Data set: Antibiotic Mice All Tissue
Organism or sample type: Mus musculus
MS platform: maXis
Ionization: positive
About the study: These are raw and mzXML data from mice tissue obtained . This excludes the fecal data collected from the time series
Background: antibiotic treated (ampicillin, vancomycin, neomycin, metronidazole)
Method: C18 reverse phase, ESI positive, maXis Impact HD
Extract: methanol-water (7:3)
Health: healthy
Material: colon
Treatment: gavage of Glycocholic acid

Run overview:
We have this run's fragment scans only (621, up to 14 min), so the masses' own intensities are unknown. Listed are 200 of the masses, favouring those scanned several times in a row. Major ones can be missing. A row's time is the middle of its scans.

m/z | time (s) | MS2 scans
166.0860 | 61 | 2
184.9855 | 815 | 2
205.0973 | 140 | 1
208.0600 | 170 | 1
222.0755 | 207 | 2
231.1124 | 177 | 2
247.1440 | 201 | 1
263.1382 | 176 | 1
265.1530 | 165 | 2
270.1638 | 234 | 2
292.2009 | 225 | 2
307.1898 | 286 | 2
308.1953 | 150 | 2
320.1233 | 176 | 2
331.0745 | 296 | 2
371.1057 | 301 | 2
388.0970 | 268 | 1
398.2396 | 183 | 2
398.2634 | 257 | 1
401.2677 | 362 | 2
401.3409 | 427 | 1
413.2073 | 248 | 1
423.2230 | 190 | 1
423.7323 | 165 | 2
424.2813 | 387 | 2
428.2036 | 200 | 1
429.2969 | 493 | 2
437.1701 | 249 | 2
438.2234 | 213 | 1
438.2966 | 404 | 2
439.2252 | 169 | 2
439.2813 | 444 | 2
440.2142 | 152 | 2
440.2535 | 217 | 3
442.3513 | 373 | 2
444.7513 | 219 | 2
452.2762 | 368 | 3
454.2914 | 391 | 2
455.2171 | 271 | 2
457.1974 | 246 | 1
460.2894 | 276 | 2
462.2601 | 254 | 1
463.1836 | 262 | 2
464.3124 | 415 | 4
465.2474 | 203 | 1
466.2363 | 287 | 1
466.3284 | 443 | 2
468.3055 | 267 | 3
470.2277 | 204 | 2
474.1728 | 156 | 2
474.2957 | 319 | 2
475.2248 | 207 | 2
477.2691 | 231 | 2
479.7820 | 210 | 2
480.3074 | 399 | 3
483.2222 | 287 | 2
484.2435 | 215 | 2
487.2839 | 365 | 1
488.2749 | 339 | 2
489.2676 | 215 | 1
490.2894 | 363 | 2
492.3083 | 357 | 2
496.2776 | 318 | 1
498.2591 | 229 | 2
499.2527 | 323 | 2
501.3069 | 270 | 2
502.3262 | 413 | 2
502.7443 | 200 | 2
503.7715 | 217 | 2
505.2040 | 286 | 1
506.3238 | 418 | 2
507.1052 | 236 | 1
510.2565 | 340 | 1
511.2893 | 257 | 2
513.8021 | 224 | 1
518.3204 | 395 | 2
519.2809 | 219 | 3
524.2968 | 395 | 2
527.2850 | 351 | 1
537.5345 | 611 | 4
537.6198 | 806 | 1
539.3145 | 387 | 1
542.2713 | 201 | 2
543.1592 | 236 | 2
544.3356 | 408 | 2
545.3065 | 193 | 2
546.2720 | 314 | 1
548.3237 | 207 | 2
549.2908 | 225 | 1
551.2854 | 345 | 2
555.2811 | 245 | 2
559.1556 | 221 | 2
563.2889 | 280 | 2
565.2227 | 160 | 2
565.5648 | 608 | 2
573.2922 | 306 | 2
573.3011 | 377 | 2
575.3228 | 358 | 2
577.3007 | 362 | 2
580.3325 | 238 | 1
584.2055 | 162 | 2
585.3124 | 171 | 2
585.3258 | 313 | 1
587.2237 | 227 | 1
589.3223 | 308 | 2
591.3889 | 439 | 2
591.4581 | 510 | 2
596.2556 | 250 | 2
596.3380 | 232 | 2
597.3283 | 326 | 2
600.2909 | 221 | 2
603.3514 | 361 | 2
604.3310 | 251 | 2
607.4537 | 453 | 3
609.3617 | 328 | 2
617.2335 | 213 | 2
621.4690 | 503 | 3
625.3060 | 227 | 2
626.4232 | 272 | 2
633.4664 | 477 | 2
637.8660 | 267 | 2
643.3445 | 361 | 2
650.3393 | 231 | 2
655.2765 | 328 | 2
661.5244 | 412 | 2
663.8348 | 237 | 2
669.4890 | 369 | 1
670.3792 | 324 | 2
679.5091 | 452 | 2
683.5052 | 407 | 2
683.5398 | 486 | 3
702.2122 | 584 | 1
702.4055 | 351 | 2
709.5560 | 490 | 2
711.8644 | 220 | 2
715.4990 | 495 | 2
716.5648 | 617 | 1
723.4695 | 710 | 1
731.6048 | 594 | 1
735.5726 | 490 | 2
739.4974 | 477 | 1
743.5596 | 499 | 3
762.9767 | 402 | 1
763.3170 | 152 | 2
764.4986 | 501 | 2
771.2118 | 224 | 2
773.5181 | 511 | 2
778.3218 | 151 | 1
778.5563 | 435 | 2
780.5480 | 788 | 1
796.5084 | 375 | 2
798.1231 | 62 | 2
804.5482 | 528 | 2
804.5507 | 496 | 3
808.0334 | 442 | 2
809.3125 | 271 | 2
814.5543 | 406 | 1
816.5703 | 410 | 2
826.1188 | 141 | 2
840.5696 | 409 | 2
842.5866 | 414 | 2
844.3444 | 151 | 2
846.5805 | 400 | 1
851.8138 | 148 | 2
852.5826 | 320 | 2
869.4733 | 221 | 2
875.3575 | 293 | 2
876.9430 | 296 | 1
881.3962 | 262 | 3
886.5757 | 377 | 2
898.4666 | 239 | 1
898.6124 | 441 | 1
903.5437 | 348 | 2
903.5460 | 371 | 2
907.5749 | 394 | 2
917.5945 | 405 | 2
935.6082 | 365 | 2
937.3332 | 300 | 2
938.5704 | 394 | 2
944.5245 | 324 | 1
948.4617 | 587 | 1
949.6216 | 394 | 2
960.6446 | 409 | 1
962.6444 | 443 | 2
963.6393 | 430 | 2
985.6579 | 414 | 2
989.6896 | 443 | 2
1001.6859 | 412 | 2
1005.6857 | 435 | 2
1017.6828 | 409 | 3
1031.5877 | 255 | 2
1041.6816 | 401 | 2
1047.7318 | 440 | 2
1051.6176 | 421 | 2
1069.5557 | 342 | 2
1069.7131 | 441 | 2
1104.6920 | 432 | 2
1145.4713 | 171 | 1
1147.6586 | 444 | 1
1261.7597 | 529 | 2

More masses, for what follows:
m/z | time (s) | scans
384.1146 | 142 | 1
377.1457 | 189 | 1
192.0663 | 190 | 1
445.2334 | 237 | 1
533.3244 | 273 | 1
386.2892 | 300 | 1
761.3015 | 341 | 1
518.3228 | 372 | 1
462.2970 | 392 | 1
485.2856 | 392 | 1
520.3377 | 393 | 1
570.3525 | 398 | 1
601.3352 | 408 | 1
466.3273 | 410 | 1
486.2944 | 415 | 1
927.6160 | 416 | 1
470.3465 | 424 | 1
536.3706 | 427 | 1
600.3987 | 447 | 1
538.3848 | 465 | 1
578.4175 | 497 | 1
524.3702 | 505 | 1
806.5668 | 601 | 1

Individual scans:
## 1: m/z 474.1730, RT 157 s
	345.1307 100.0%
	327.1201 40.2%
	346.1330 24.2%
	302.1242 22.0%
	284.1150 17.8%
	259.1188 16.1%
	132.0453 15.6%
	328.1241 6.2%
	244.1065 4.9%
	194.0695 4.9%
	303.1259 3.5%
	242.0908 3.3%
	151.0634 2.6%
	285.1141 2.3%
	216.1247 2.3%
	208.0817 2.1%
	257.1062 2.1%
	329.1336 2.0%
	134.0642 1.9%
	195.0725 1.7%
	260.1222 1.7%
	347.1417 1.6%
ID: Likely Folinic acid, Nc1nc(=O)c2c([nH]1)NCC(CNc1ccc(C(=O)NC(CCC(=O)O)C(=O)O)cc1)N2C=O (C20H23N7O7, [M+H]+). (p = 0.75). Class: Carboxylic acids and derivatives.
Chance of each structure for C20H23N7O7 [M+H]+:
  Folinic acid, Nc1nc(=O)c2c([nH]1)NCC(CNc1ccc(C(=O)NC(CCC(=O)O)C(=O)O)cc1)N2C=O: 75%
  CN1C(=O)c2nc(N)nc(=O)n2CC1CNc1ccc(C(=O)NC(CCC(=O)O)C(=O)O)cc1: 5%
  10-Formyltetrahydrofolate, Nc1nc2c(c(=O)[nH]1)NC(CN(C=O)c1ccc(C(=O)NC(CCC(=O)O)C(=O)O)cc1)CN2: 3%
  not listed: 17%
Assigned peaks:
  244.1065 C13H14N3O2+
  259.1188 C13H15N4O2+
  284.1150 C16H16N2O3+•
  302.1242 C14H16N5O3+

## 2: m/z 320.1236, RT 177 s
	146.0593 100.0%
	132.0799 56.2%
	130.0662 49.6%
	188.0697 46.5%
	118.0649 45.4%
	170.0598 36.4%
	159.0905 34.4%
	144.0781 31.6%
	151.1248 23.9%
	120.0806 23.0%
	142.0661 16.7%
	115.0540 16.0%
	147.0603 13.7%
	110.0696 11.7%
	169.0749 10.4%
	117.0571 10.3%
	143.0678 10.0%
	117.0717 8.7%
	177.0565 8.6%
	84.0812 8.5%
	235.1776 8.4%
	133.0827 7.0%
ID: [M+H]+ of C15H17N3O5; a weak lead is O=C(CCC(=O)NC(Cc1c[nH]c2ccccc12)C(=O)O)NO or something close to it. (p = 0.52).
Assigned peaks:
  84.0812 C5H10N+
  115.0540 C9H7+
  117.0571 C8H7N+•
  118.0649 C8H8N+
  120.0806 C8H10N+
  132.0799 C9H10N+
  146.0593 C9H8NO+
  159.0905 C10H11N2+
  169.0749 C11H9N2+
  170.0598 C11H8NO+
  188.0697 C11H10NO2+

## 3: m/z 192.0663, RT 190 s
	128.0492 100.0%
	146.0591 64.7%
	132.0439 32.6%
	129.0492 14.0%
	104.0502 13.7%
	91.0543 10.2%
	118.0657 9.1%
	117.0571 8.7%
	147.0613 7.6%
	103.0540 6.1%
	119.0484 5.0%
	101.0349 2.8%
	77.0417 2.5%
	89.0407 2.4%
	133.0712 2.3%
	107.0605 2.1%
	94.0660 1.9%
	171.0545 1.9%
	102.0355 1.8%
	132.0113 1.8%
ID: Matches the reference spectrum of (2-oxo-2,3-dihydro-1H-indol-3-yl)acetic acid. Formula C10H9NO3, ion [M+H]+, structure O=C(O)CC1C(=O)Nc2ccccc21. The spectrum does not separate it from 2-oxo-1,2,3,4-tetrahydroquinoline-4-carboxylic acid (O=C1CC(C(=O)O)c2ccccc2N1).
Assigned peaks:
  91.0543 C7H7+
  103.0540 C8H7+
  118.0657 C8H8N+
  119.0484 C8H7O+
  128.0492 C9H6N+
  132.0439 C8H6NO+
  146.0591 C9H8NO+

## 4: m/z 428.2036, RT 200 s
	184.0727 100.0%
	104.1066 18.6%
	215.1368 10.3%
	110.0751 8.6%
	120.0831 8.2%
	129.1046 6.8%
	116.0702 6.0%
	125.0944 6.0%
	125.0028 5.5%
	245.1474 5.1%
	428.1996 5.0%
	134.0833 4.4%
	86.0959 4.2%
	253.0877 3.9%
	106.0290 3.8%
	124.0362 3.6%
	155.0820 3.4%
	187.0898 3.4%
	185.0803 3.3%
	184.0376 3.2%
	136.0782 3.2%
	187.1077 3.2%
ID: Likely the lipid LPC 9:1;O2 (C17H34NO9P, [M+H]+). A better scan would help confirm this. (p = 0.71).
Assigned peaks:
  86.0959 C5H12N+
  104.1066 C5H14NO+
  116.0702 C5H10NO2+
  184.0727 C5H15NO4P+
  428.1996 precursor

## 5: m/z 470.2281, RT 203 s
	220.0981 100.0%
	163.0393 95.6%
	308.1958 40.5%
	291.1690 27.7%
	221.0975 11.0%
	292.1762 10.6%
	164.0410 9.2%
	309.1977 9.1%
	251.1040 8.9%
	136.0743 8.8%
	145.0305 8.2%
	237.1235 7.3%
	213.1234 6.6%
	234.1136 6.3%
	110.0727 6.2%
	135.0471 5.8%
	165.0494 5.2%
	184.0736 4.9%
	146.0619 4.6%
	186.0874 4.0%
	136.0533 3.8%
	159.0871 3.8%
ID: C25H31N3O6, [M+H]+: Di-caffeoyl-spermidine or an isomer (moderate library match). O=C(C=Cc1ccc(O)c(O)c1)NCCCCNCCCNC(=O)C=Cc1ccc(O)c(O)c1.
Assigned peaks:
  163.0393 C9H7O3+
  220.0981 C15H12N2+•
  291.1690 C16H23N2O3+
  308.1958 C16H26N3O3+

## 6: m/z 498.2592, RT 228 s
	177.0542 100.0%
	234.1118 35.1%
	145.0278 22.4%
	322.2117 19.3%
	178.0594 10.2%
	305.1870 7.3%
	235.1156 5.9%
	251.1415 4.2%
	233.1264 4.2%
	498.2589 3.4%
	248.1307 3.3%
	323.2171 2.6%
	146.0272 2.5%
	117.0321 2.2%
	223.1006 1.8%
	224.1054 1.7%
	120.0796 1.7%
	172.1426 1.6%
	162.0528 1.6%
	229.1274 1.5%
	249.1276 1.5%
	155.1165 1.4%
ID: C27H35N3O6, seen as [M+H]+. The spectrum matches Di-feruloyl-spermidine, C(=CC(=O)NCCCNCCCCNC(=O)C=Cc1ccc(O)c(OC)c1)c1ccc(O)c(OC)c1 (MSI level 2).
Assigned peaks:
  145.0278 C9H5O2+
  177.0542 C10H9O3+ feruloyl acylium
  234.1118 C13H16NO3+ (*CCCNC(=O)C=Cc1ccc(O)c(OC)c1)
  322.2117 C17H28N3O3+
  498.2589 precursor

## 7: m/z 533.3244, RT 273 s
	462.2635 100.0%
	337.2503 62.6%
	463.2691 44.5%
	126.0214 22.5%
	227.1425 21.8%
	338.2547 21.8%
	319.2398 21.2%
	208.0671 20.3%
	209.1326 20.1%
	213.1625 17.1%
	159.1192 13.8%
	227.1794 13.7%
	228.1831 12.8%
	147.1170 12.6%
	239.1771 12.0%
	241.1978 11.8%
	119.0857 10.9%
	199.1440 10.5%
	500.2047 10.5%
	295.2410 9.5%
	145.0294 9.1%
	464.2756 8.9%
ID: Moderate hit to Taurocholic acid, CC(CCC(=O)NCCS(=O)(=O)O)C1CCC2C3C(O)CC4CC(O)CCC4(C)C3CC(O)C12C; C26H45NO7S as [M+NH4]+. The formula is firmer than the structure.
Assigned peaks:
  119.0857 C9H11+
  126.0214 C2H8NO3S+
  147.1170 C11H15+
  159.1192 C9H19S+
  199.1440 C10H19N2O2+
  209.1326 C16H17+
  213.1625 C16H21+
  227.1425 C16H19O+
  227.1794 C17H23+
  241.1978 C15H29S+

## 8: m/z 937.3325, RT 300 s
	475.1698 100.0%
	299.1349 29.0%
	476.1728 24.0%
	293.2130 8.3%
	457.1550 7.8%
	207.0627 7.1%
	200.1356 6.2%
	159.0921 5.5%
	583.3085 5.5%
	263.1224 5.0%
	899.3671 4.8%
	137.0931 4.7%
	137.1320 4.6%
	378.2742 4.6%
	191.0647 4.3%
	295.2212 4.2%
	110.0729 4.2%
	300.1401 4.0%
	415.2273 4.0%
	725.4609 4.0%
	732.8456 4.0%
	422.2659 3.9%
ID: [M+H]+ of C45H52N4O18; a weak lead is Bilirubin diglucuronide, C=CC1=C(C)C(=Cc2[nH]c(Cc3[nH]c(C=C4NC(=O)C(C)=C4C=C)c(C)c3CCC(=O)OC3OC(C(=O)O)C(O)C(O)C3O)c(CCC(=O)OC3OC(C(=O)O)C(O)C(O)C3O)c2C)NC1=O or something close to it. (p = 0.50). Class: Tetrapyrroles and derivatives.
Chance of each structure for C45H52N4O18 [M+H]+:
  Bilirubin diglucuronide, C=CC1=C(C)C(=Cc2[nH]c(Cc3[nH]c(C=C4NC(=O)C(C)=C4C=C)c(C)c3CCC(=O)OC3OC(C(=O)O)C(O)C(O)C3O)c(CCC(=O)OC3OC(C(=O)O)C(O)C(O)C3O)c2C)NC1=O: 23%
  not listed: 77%
Assigned peaks:
  137.1320 C10H17+
  159.0921 C10H11N2+
  191.0647 C6H11N2O5+
  263.1224 C10H19N2O6+
  295.2212 C13H31N2O5+
  299.1349 C12H19N4O5+
  378.2742 C21H36N3O3+

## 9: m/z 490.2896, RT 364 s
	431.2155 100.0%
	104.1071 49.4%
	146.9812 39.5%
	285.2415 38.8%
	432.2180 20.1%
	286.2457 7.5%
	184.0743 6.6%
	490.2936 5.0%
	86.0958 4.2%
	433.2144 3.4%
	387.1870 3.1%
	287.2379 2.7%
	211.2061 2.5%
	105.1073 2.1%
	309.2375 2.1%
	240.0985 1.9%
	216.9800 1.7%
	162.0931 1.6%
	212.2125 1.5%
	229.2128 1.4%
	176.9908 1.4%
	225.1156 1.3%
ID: Tentative: LPC 14:0 (C22H46NO7P, [M+Na]+).
Assigned peaks:
  86.0958 C5H12N+
  104.1071 C5H14NO+
  146.9812 C2H5NaO4P+
  285.2415 C17H33O3+
  431.2155 C19H37NaO7P+
  490.2936 precursor

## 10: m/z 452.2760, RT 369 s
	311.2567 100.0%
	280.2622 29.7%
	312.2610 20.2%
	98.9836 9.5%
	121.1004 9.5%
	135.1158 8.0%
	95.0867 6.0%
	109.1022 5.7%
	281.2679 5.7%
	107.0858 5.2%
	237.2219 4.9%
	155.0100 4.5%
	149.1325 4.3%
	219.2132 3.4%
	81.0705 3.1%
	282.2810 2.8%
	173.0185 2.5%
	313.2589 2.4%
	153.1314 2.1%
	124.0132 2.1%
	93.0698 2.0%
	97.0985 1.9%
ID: Lipid: LPE 16:1 (C21H42NO7P, [M+H]+). The chain is known only by its carbons and double bonds.
Assigned peaks:
  98.9836 H4O4P+
  107.0858 C8H11+
  121.1004 C9H13+
  135.1158 C10H15+
  149.1325 C11H17+
  155.0100 C3H8O5P+
  280.2622 C18H34NO+
  311.2567 C19H35O3+

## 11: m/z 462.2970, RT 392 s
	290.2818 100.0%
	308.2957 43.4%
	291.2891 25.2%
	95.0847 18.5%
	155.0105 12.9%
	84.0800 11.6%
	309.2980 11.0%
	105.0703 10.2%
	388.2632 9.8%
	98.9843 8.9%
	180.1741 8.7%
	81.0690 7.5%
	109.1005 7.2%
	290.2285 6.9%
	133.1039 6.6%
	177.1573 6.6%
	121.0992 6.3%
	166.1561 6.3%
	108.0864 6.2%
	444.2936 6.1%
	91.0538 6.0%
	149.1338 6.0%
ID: Likely the lipid LPE O-18:3 (C23H44NO6P, [M+H]+). (p = 0.84).
Assigned peaks:
  81.0690 C6H9+
  84.0800 C5H10N+
  91.0538 C7H7+
  95.0847 C7H11+
  98.9843 H4O4P+
  105.0703 C8H9+
  109.1005 C8H13+
  155.0105 C3H8O5P+
  180.1741 C12H22N+
  290.2818 C20H36N+

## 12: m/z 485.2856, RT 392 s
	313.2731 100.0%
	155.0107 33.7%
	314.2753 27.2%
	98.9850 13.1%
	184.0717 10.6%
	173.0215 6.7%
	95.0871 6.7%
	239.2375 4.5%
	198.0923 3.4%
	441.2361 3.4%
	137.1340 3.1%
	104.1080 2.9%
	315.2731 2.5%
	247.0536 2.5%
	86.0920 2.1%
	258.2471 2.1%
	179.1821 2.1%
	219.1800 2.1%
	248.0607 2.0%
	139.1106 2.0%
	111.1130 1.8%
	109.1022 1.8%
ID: Likely the lipid LPG 16:0 (C22H45O9P, [M+H]+). A better scan would help confirm this. (p = 0.71).
Assigned peaks:
  155.0107 C3H8O5P+
  239.2375 C16H31O+
  313.2731 C19H37O3+

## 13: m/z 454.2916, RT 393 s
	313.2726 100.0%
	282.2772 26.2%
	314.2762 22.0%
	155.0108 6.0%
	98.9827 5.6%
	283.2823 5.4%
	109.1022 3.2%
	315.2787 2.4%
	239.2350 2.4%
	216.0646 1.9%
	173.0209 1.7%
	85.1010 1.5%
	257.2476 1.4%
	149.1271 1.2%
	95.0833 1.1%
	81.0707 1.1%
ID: lysophosphatidylethanolamine; LPE 16:0; C21H44NO7P; [M+H]+.
Assigned peaks:
  155.0108 C3H8O5P+
  282.2772 C18H36NO+
  313.2726 C19H37O3+

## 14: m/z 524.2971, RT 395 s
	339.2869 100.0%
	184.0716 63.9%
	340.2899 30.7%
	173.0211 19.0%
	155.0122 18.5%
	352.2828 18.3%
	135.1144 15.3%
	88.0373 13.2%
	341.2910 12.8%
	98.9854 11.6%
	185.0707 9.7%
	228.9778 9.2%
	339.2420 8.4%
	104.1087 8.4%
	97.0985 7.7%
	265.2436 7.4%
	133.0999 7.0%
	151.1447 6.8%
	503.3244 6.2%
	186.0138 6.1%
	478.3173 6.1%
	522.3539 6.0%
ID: [M+H]+ of LPS 18:1, C24H46NO9P. (p = 0.91).
Assigned peaks:
  133.0999 C10H13+
  173.0211 C3H10O6P+
  339.2869 C21H39O3+
  352.2828 C21H38NO3+

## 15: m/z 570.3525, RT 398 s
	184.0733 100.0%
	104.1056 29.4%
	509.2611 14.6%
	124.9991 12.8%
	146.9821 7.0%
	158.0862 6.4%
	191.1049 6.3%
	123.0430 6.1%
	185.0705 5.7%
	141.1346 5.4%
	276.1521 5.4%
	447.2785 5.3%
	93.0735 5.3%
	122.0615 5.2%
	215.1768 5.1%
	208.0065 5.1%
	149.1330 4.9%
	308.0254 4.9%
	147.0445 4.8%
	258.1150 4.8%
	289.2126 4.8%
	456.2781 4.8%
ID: Likely the lipid LPC 22:5 (C30H52NO7P, [M+H]+). (p = 0.76).
Assigned peaks:
  123.0430 C7H7O2+
  124.9991 C2H6O4P+
  147.0445 C9H7O2+
  184.0733 C5H15NO4P+

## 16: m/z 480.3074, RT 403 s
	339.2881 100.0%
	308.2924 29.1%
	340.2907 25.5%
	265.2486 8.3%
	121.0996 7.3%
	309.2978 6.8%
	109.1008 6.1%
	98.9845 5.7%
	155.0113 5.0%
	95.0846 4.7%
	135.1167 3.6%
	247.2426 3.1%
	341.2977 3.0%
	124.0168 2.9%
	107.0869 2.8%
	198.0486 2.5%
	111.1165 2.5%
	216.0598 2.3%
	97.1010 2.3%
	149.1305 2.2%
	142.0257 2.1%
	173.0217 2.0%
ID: LPE 18:1, C23H46NO7P, [M+H]+; lysophosphatidylethanolamine by its class-specific fragments.
Assigned peaks:
  95.0846 C7H11+
  98.9845 H4O4P+
  109.1008 C8H13+
  308.2924 C20H38NO+
  339.2881 C21H39O3+

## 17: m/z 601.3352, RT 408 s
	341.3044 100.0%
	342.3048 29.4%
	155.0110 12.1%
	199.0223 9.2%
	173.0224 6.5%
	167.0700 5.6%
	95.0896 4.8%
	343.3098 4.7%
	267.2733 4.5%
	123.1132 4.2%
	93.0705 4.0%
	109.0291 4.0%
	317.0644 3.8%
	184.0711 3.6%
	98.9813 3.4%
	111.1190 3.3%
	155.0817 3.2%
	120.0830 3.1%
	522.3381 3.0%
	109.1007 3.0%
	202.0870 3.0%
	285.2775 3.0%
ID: Likely the lipid LPI 18:0 (C27H53O12P, [M+H]+). (p = 0.74).
Assigned peaks:
  167.0700 C9H11O3+
  199.0223 C8H7O6+
  341.3044 C21H41O3+

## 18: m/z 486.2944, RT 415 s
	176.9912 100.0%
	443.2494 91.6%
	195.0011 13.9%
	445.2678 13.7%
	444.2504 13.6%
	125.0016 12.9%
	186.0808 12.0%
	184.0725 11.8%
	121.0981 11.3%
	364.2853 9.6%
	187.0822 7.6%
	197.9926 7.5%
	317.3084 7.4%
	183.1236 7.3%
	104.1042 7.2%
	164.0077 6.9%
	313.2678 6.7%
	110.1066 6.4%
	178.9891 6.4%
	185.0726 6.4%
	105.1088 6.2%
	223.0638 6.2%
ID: Tentatively the lipid LPE O-18:2 (C23H46NO6P, [M+Na]+). (p = 0.56).
Assigned peaks:
  164.0077 C2H8NNaO4P+
  176.9912 C3H7NaO5P+
  443.2494 C21H41NaO6P+

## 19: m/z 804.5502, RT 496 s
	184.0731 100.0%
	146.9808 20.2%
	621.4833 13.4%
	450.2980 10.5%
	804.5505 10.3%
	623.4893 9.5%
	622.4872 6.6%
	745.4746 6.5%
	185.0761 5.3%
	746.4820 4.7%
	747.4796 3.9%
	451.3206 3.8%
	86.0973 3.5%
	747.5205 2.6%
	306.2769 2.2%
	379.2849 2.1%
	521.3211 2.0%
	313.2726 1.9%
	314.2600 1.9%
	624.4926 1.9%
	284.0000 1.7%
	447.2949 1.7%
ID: [M+H]+ of PC 38:7, C46H78NO8P. (p = 0.91).
Assigned peaks:
  184.0731 C5H15NO4P+
  745.4746 C43H70O8P+
  804.5505 precursor

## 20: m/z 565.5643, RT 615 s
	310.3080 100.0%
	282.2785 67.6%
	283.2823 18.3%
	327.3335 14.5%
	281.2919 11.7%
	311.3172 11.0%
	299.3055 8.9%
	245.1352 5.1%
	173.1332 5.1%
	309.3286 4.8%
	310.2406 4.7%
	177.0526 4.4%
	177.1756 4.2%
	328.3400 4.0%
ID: Likely N-[2-(hexadecanoylamino)ethyl]octadecanamide, CCCCCCCCCCCCCCCCCC(=O)NCCNC(=O)CCCCCCCCCCCCCCC or a close isomer (C36H72N2O2, [M+H]+). (p = 0.73).
Assigned peaks:
  282.2785 C18H36NO+
  299.3055 C18H39N2O+
  310.3080 C20H40NO+

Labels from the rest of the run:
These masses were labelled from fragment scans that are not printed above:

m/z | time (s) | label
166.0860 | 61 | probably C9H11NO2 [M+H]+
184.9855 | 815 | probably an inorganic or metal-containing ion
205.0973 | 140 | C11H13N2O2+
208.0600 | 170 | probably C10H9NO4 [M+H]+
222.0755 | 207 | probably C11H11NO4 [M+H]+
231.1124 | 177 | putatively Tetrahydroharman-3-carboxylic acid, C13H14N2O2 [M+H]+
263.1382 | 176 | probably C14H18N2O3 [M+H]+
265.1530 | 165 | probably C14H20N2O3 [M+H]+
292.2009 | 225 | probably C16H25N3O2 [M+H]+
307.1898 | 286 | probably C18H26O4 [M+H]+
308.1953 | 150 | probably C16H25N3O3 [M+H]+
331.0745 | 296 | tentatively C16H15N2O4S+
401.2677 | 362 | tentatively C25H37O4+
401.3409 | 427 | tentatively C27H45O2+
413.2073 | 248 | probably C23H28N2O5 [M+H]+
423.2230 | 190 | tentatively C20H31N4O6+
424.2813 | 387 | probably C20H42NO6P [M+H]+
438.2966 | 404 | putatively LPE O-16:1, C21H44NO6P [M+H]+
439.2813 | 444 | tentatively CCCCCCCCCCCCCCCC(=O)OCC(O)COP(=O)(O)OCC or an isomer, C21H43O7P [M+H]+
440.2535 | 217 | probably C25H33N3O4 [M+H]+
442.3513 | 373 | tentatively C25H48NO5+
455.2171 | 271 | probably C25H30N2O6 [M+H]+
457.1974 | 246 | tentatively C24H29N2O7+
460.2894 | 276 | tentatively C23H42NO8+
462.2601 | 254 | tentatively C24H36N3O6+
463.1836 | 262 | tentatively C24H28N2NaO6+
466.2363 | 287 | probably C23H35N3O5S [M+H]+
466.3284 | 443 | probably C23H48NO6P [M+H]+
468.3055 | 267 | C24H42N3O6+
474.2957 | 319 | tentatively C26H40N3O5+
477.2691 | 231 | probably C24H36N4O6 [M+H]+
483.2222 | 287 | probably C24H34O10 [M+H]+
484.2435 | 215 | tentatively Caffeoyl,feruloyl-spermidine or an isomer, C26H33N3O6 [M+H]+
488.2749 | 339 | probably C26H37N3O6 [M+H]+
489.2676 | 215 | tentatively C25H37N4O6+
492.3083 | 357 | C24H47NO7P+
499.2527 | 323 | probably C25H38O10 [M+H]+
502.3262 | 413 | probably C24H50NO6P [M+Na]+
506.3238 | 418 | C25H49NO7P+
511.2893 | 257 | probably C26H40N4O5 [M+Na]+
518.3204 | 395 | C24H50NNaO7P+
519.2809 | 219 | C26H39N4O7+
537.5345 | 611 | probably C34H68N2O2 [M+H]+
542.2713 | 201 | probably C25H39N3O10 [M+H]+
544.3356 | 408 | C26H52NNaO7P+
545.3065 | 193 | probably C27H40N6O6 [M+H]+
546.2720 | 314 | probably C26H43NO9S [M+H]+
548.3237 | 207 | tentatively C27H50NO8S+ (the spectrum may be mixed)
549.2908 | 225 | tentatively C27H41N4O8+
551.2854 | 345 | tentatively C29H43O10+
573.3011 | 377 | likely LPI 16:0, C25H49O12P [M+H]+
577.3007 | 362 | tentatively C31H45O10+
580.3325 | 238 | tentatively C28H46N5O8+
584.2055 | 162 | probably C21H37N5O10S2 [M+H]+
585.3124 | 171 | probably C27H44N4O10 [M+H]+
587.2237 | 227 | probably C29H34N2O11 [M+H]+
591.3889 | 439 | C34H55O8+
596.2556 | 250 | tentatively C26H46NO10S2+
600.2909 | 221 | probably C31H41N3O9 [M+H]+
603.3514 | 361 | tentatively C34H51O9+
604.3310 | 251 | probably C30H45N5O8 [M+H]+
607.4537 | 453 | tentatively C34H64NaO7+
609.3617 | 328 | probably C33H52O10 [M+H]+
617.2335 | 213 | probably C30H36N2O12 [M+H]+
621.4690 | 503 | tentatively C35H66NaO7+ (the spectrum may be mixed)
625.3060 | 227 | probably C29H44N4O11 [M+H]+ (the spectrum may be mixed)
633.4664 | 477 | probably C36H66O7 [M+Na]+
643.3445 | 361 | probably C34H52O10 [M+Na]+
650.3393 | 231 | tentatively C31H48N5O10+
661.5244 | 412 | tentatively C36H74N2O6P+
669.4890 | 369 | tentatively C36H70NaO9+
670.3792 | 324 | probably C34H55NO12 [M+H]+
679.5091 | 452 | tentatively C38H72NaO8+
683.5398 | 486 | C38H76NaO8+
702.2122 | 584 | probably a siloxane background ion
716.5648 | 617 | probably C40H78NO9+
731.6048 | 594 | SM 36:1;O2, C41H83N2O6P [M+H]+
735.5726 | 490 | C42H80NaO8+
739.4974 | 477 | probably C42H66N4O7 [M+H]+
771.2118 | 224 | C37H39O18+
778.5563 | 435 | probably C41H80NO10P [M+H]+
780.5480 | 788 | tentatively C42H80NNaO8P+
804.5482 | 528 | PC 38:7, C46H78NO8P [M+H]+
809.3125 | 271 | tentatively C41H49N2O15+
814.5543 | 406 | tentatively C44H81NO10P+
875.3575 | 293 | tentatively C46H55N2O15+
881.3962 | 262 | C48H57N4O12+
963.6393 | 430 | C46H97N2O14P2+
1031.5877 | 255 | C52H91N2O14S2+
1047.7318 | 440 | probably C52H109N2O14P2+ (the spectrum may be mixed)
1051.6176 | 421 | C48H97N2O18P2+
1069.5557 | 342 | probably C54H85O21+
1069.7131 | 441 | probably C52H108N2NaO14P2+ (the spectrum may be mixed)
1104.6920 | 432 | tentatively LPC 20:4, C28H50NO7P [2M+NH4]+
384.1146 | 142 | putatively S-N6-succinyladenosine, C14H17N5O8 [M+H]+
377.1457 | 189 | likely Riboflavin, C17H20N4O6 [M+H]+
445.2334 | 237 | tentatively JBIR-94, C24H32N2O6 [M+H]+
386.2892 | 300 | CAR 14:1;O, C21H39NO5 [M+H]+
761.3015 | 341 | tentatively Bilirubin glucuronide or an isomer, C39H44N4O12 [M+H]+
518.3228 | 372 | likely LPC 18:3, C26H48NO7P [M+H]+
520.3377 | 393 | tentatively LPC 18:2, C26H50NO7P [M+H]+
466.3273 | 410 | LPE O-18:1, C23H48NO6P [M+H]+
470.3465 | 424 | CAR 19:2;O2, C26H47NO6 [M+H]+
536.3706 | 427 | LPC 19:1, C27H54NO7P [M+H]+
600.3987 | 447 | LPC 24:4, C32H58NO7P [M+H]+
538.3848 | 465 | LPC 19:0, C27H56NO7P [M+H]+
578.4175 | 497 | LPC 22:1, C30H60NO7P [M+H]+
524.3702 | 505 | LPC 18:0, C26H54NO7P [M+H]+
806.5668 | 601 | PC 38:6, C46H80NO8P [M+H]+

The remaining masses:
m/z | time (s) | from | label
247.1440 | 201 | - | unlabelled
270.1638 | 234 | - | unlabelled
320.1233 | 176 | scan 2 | tentatively O=C(CCC(=O)NC(Cc1c[nH]c2ccccc12)C(=O)O)NO or an isomer, C15H17N3O5 [M+H]+
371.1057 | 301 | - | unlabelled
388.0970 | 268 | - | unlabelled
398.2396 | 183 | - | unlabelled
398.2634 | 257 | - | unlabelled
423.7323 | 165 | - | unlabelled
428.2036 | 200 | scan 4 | likely LPC 9:1;O2, C17H34NO9P [M+H]+
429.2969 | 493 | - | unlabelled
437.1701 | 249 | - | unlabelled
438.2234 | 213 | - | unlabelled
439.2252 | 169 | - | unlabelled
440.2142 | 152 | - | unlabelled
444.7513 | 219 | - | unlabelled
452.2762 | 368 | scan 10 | LPE 16:1, C21H42NO7P [M+H]+
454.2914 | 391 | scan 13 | LPE 16:0, C21H44NO7P [M+H]+
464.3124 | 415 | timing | probably [M+H]+ of the molecule that gives 486.2944 (tentatively LPE O-18:2)
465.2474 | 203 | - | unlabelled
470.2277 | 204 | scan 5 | tentatively Di-caffeoyl-spermidine or an isomer, C25H31N3O6 [M+H]+
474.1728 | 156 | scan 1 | likely Folinic acid, C20H23N7O7 [M+H]+
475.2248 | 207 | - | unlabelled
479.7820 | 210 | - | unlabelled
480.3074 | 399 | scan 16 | LPE 18:1, C23H46NO7P [M+H]+
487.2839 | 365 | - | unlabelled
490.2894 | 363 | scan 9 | tentatively LPC 14:0 or an isomer, C22H46NO7P [M+Na]+
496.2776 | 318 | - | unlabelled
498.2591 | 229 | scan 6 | putatively Di-feruloyl-spermidine, C27H35N3O6 [M+H]+
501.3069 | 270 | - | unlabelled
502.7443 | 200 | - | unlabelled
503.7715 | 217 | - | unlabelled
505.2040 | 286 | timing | probably [M+Na]+ of the molecule that gives 483.2222 (C24H34O10)
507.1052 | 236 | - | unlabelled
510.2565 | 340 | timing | probably [M+Na]+ of the molecule that gives 488.2749 (C26H37N3O6)
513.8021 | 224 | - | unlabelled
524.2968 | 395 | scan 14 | LPS 18:1, C24H46NO9P [M+H]+
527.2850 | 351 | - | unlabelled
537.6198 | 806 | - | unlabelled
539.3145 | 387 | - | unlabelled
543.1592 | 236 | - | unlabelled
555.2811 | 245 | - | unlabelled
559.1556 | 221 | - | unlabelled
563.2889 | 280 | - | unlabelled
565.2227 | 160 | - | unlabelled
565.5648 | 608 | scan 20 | likely N-[2-(hexadecanoylamino)ethyl]octadecanamide or an isomer, C36H72N2O2 [M+H]+, usually a lab contaminant
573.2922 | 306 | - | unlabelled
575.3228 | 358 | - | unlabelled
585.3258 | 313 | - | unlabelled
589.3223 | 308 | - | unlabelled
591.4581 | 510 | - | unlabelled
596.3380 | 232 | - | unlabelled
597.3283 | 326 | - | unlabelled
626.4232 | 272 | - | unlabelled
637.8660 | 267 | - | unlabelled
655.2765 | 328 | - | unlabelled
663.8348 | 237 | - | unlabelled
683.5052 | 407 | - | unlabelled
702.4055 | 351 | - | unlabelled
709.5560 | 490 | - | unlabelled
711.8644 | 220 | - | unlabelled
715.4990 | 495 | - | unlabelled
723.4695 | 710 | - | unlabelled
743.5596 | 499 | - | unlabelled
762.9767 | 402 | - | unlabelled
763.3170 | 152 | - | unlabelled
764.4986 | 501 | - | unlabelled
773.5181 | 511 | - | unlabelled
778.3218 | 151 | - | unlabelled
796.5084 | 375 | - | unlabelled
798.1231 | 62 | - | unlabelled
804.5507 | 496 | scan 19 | PC 38:7, C46H78NO8P [M+H]+
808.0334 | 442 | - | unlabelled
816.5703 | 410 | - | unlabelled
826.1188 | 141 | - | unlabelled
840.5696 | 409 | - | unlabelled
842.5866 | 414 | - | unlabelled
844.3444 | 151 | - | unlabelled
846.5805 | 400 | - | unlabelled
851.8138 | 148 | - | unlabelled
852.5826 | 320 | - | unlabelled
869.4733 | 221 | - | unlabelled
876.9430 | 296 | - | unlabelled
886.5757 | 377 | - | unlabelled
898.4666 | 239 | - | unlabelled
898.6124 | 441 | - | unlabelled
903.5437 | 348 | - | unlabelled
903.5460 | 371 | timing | probably [2M+H]+ of the molecule that gives 452.2762 (LPE 16:1)
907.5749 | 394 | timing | probably [2M+H]+ of the molecule that gives 454.2914 (LPE 16:0)
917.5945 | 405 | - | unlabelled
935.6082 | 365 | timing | probably [2M+H]+ of the molecule that gives 490.2894 (tentatively LPC 14:0 or an isomer)
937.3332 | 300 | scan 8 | tentatively Bilirubin diglucuronide or an isomer, C45H52N4O18 [M+H]+
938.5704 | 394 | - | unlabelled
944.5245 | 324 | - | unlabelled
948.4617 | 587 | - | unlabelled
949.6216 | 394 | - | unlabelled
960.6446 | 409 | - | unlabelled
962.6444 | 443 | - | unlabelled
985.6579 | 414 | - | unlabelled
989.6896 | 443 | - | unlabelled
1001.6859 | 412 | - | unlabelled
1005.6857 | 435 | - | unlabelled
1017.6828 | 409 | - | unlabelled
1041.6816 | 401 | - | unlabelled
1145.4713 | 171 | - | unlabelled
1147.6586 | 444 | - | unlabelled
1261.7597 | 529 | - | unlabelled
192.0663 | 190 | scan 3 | putatively (2-oxo-2,3-dihydro-1H-indol-3-yl)acetic acid or an isomer, C10H9NO3 [M+H]+
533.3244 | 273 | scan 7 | tentatively Taurocholic acid or an isomer, C26H45NO7S [M+NH4]+
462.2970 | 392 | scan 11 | likely LPE O-18:3, C23H44NO6P [M+H]+
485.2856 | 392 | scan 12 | likely LPG 16:0, C22H45O9P [M+H]+
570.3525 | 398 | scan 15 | likely LPC 22:5, C30H52NO7P [M+H]+
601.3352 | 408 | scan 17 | likely LPI 18:0, C27H53O12P [M+H]+
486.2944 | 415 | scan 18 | tentatively LPE O-18:2, C23H46NO6P [M+Na]+
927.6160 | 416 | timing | probably [2M+H]+ of the molecule that gives 486.2944 (tentatively LPE O-18:2)

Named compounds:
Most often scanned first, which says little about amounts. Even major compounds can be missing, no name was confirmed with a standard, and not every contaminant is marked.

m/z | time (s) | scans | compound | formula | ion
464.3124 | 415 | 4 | tentatively LPE O-18:2 | C23H46NO6P | probably [M+H]+
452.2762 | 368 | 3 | LPE 16:1 | C21H42NO7P | [M+H]+
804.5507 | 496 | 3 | PC 38:7 | C46H78NO8P | [M+H]+
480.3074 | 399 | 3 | LPE 18:1 | C23H46NO7P | [M+H]+
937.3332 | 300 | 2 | tentatively Bilirubin diglucuronide or an isomer | C45H52N4O18 | [M+H]+
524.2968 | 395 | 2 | LPS 18:1 | C24H46NO9P | [M+H]+
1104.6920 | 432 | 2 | tentatively LPC 20:4 | C28H50NO7P | [2M+NH4]+
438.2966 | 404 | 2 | putatively LPE O-16:1 | C21H44NO6P | [M+H]+
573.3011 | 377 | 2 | likely LPI 16:0 | C25H49O12P | [M+H]+
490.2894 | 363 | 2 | tentatively LPC 14:0 or an isomer | C22H46NO7P | [M+Na]+
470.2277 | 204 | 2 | tentatively Di-caffeoyl-spermidine or an isomer | C25H31N3O6 | [M+H]+
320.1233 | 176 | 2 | tentatively O=C(CCC(=O)NC(Cc1c[nH]c2ccccc12)C(=O)O)NO or an isomer | C15H17N3O5 | [M+H]+
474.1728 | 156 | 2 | likely Folinic acid | C20H23N7O7 | [M+H]+
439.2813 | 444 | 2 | tentatively CCCCCCCCCCCCCCCC(=O)OCC(O)COP(=O)(O)OCC or an isomer | C21H43O7P | [M+H]+
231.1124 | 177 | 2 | putatively Tetrahydroharman-3-carboxylic acid | C13H14N2O2 | [M+H]+
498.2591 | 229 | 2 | putatively Di-feruloyl-spermidine | C27H35N3O6 | [M+H]+
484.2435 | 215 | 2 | tentatively Caffeoyl,feruloyl-spermidine or an isomer | C26H33N3O6 | [M+H]+
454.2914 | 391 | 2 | LPE 16:0 | C21H44NO7P | [M+H]+
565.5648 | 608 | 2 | likely N-[2-(hexadecanoylamino)ethyl]octadecanamide or an isomer, usually a lab contaminant | C36H72N2O2 | [M+H]+
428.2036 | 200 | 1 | likely LPC 9:1;O2 | C17H34NO9P | [M+H]+
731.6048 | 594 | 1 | SM 36:1;O2 | C41H83N2O6P | [M+H]+
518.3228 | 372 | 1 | likely LPC 18:3 | C26H48NO7P | [M+H]+
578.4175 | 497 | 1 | LPC 22:1 | C30H60NO7P | [M+H]+
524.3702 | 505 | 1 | LPC 18:0 | C26H54NO7P | [M+H]+
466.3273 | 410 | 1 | LPE O-18:1 | C23H48NO6P | [M+H]+
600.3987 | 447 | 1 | LPC 24:4 | C32H58NO7P | [M+H]+
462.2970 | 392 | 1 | likely LPE O-18:3 | C23H44NO6P | [M+H]+
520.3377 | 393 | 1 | tentatively LPC 18:2 | C26H50NO7P | [M+H]+
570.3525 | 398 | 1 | likely LPC 22:5 | C30H52NO7P | [M+H]+
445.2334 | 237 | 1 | tentatively JBIR-94 | C24H32N2O6 | [M+H]+
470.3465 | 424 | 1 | CAR 19:2;O2 | C26H47NO6 | [M+H]+
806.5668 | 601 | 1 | PC 38:6 | C46H80NO8P | [M+H]+
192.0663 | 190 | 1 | putatively (2-oxo-2,3-dihydro-1H-indol-3-yl)acetic acid or an isomer | C10H9NO3 | [M+H]+
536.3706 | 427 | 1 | LPC 19:1 | C27H54NO7P | [M+H]+
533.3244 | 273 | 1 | tentatively Taurocholic acid or an isomer | C26H45NO7S | [M+NH4]+
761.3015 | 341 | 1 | tentatively Bilirubin glucuronide or an isomer | C39H44N4O12 | [M+H]+
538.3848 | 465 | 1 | LPC 19:0 | C27H56NO7P | [M+H]+
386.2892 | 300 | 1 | CAR 14:1;O | C21H39NO5 | [M+H]+
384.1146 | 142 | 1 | putatively S-N6-succinyladenosine | C14H17N5O8 | [M+H]+
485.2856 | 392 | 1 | likely LPG 16:0 | C22H45O9P | [M+H]+
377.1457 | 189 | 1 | likely Riboflavin | C17H20N4O6 | [M+H]+
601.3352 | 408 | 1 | likely LPI 18:0 | C27H53O12P | [M+H]+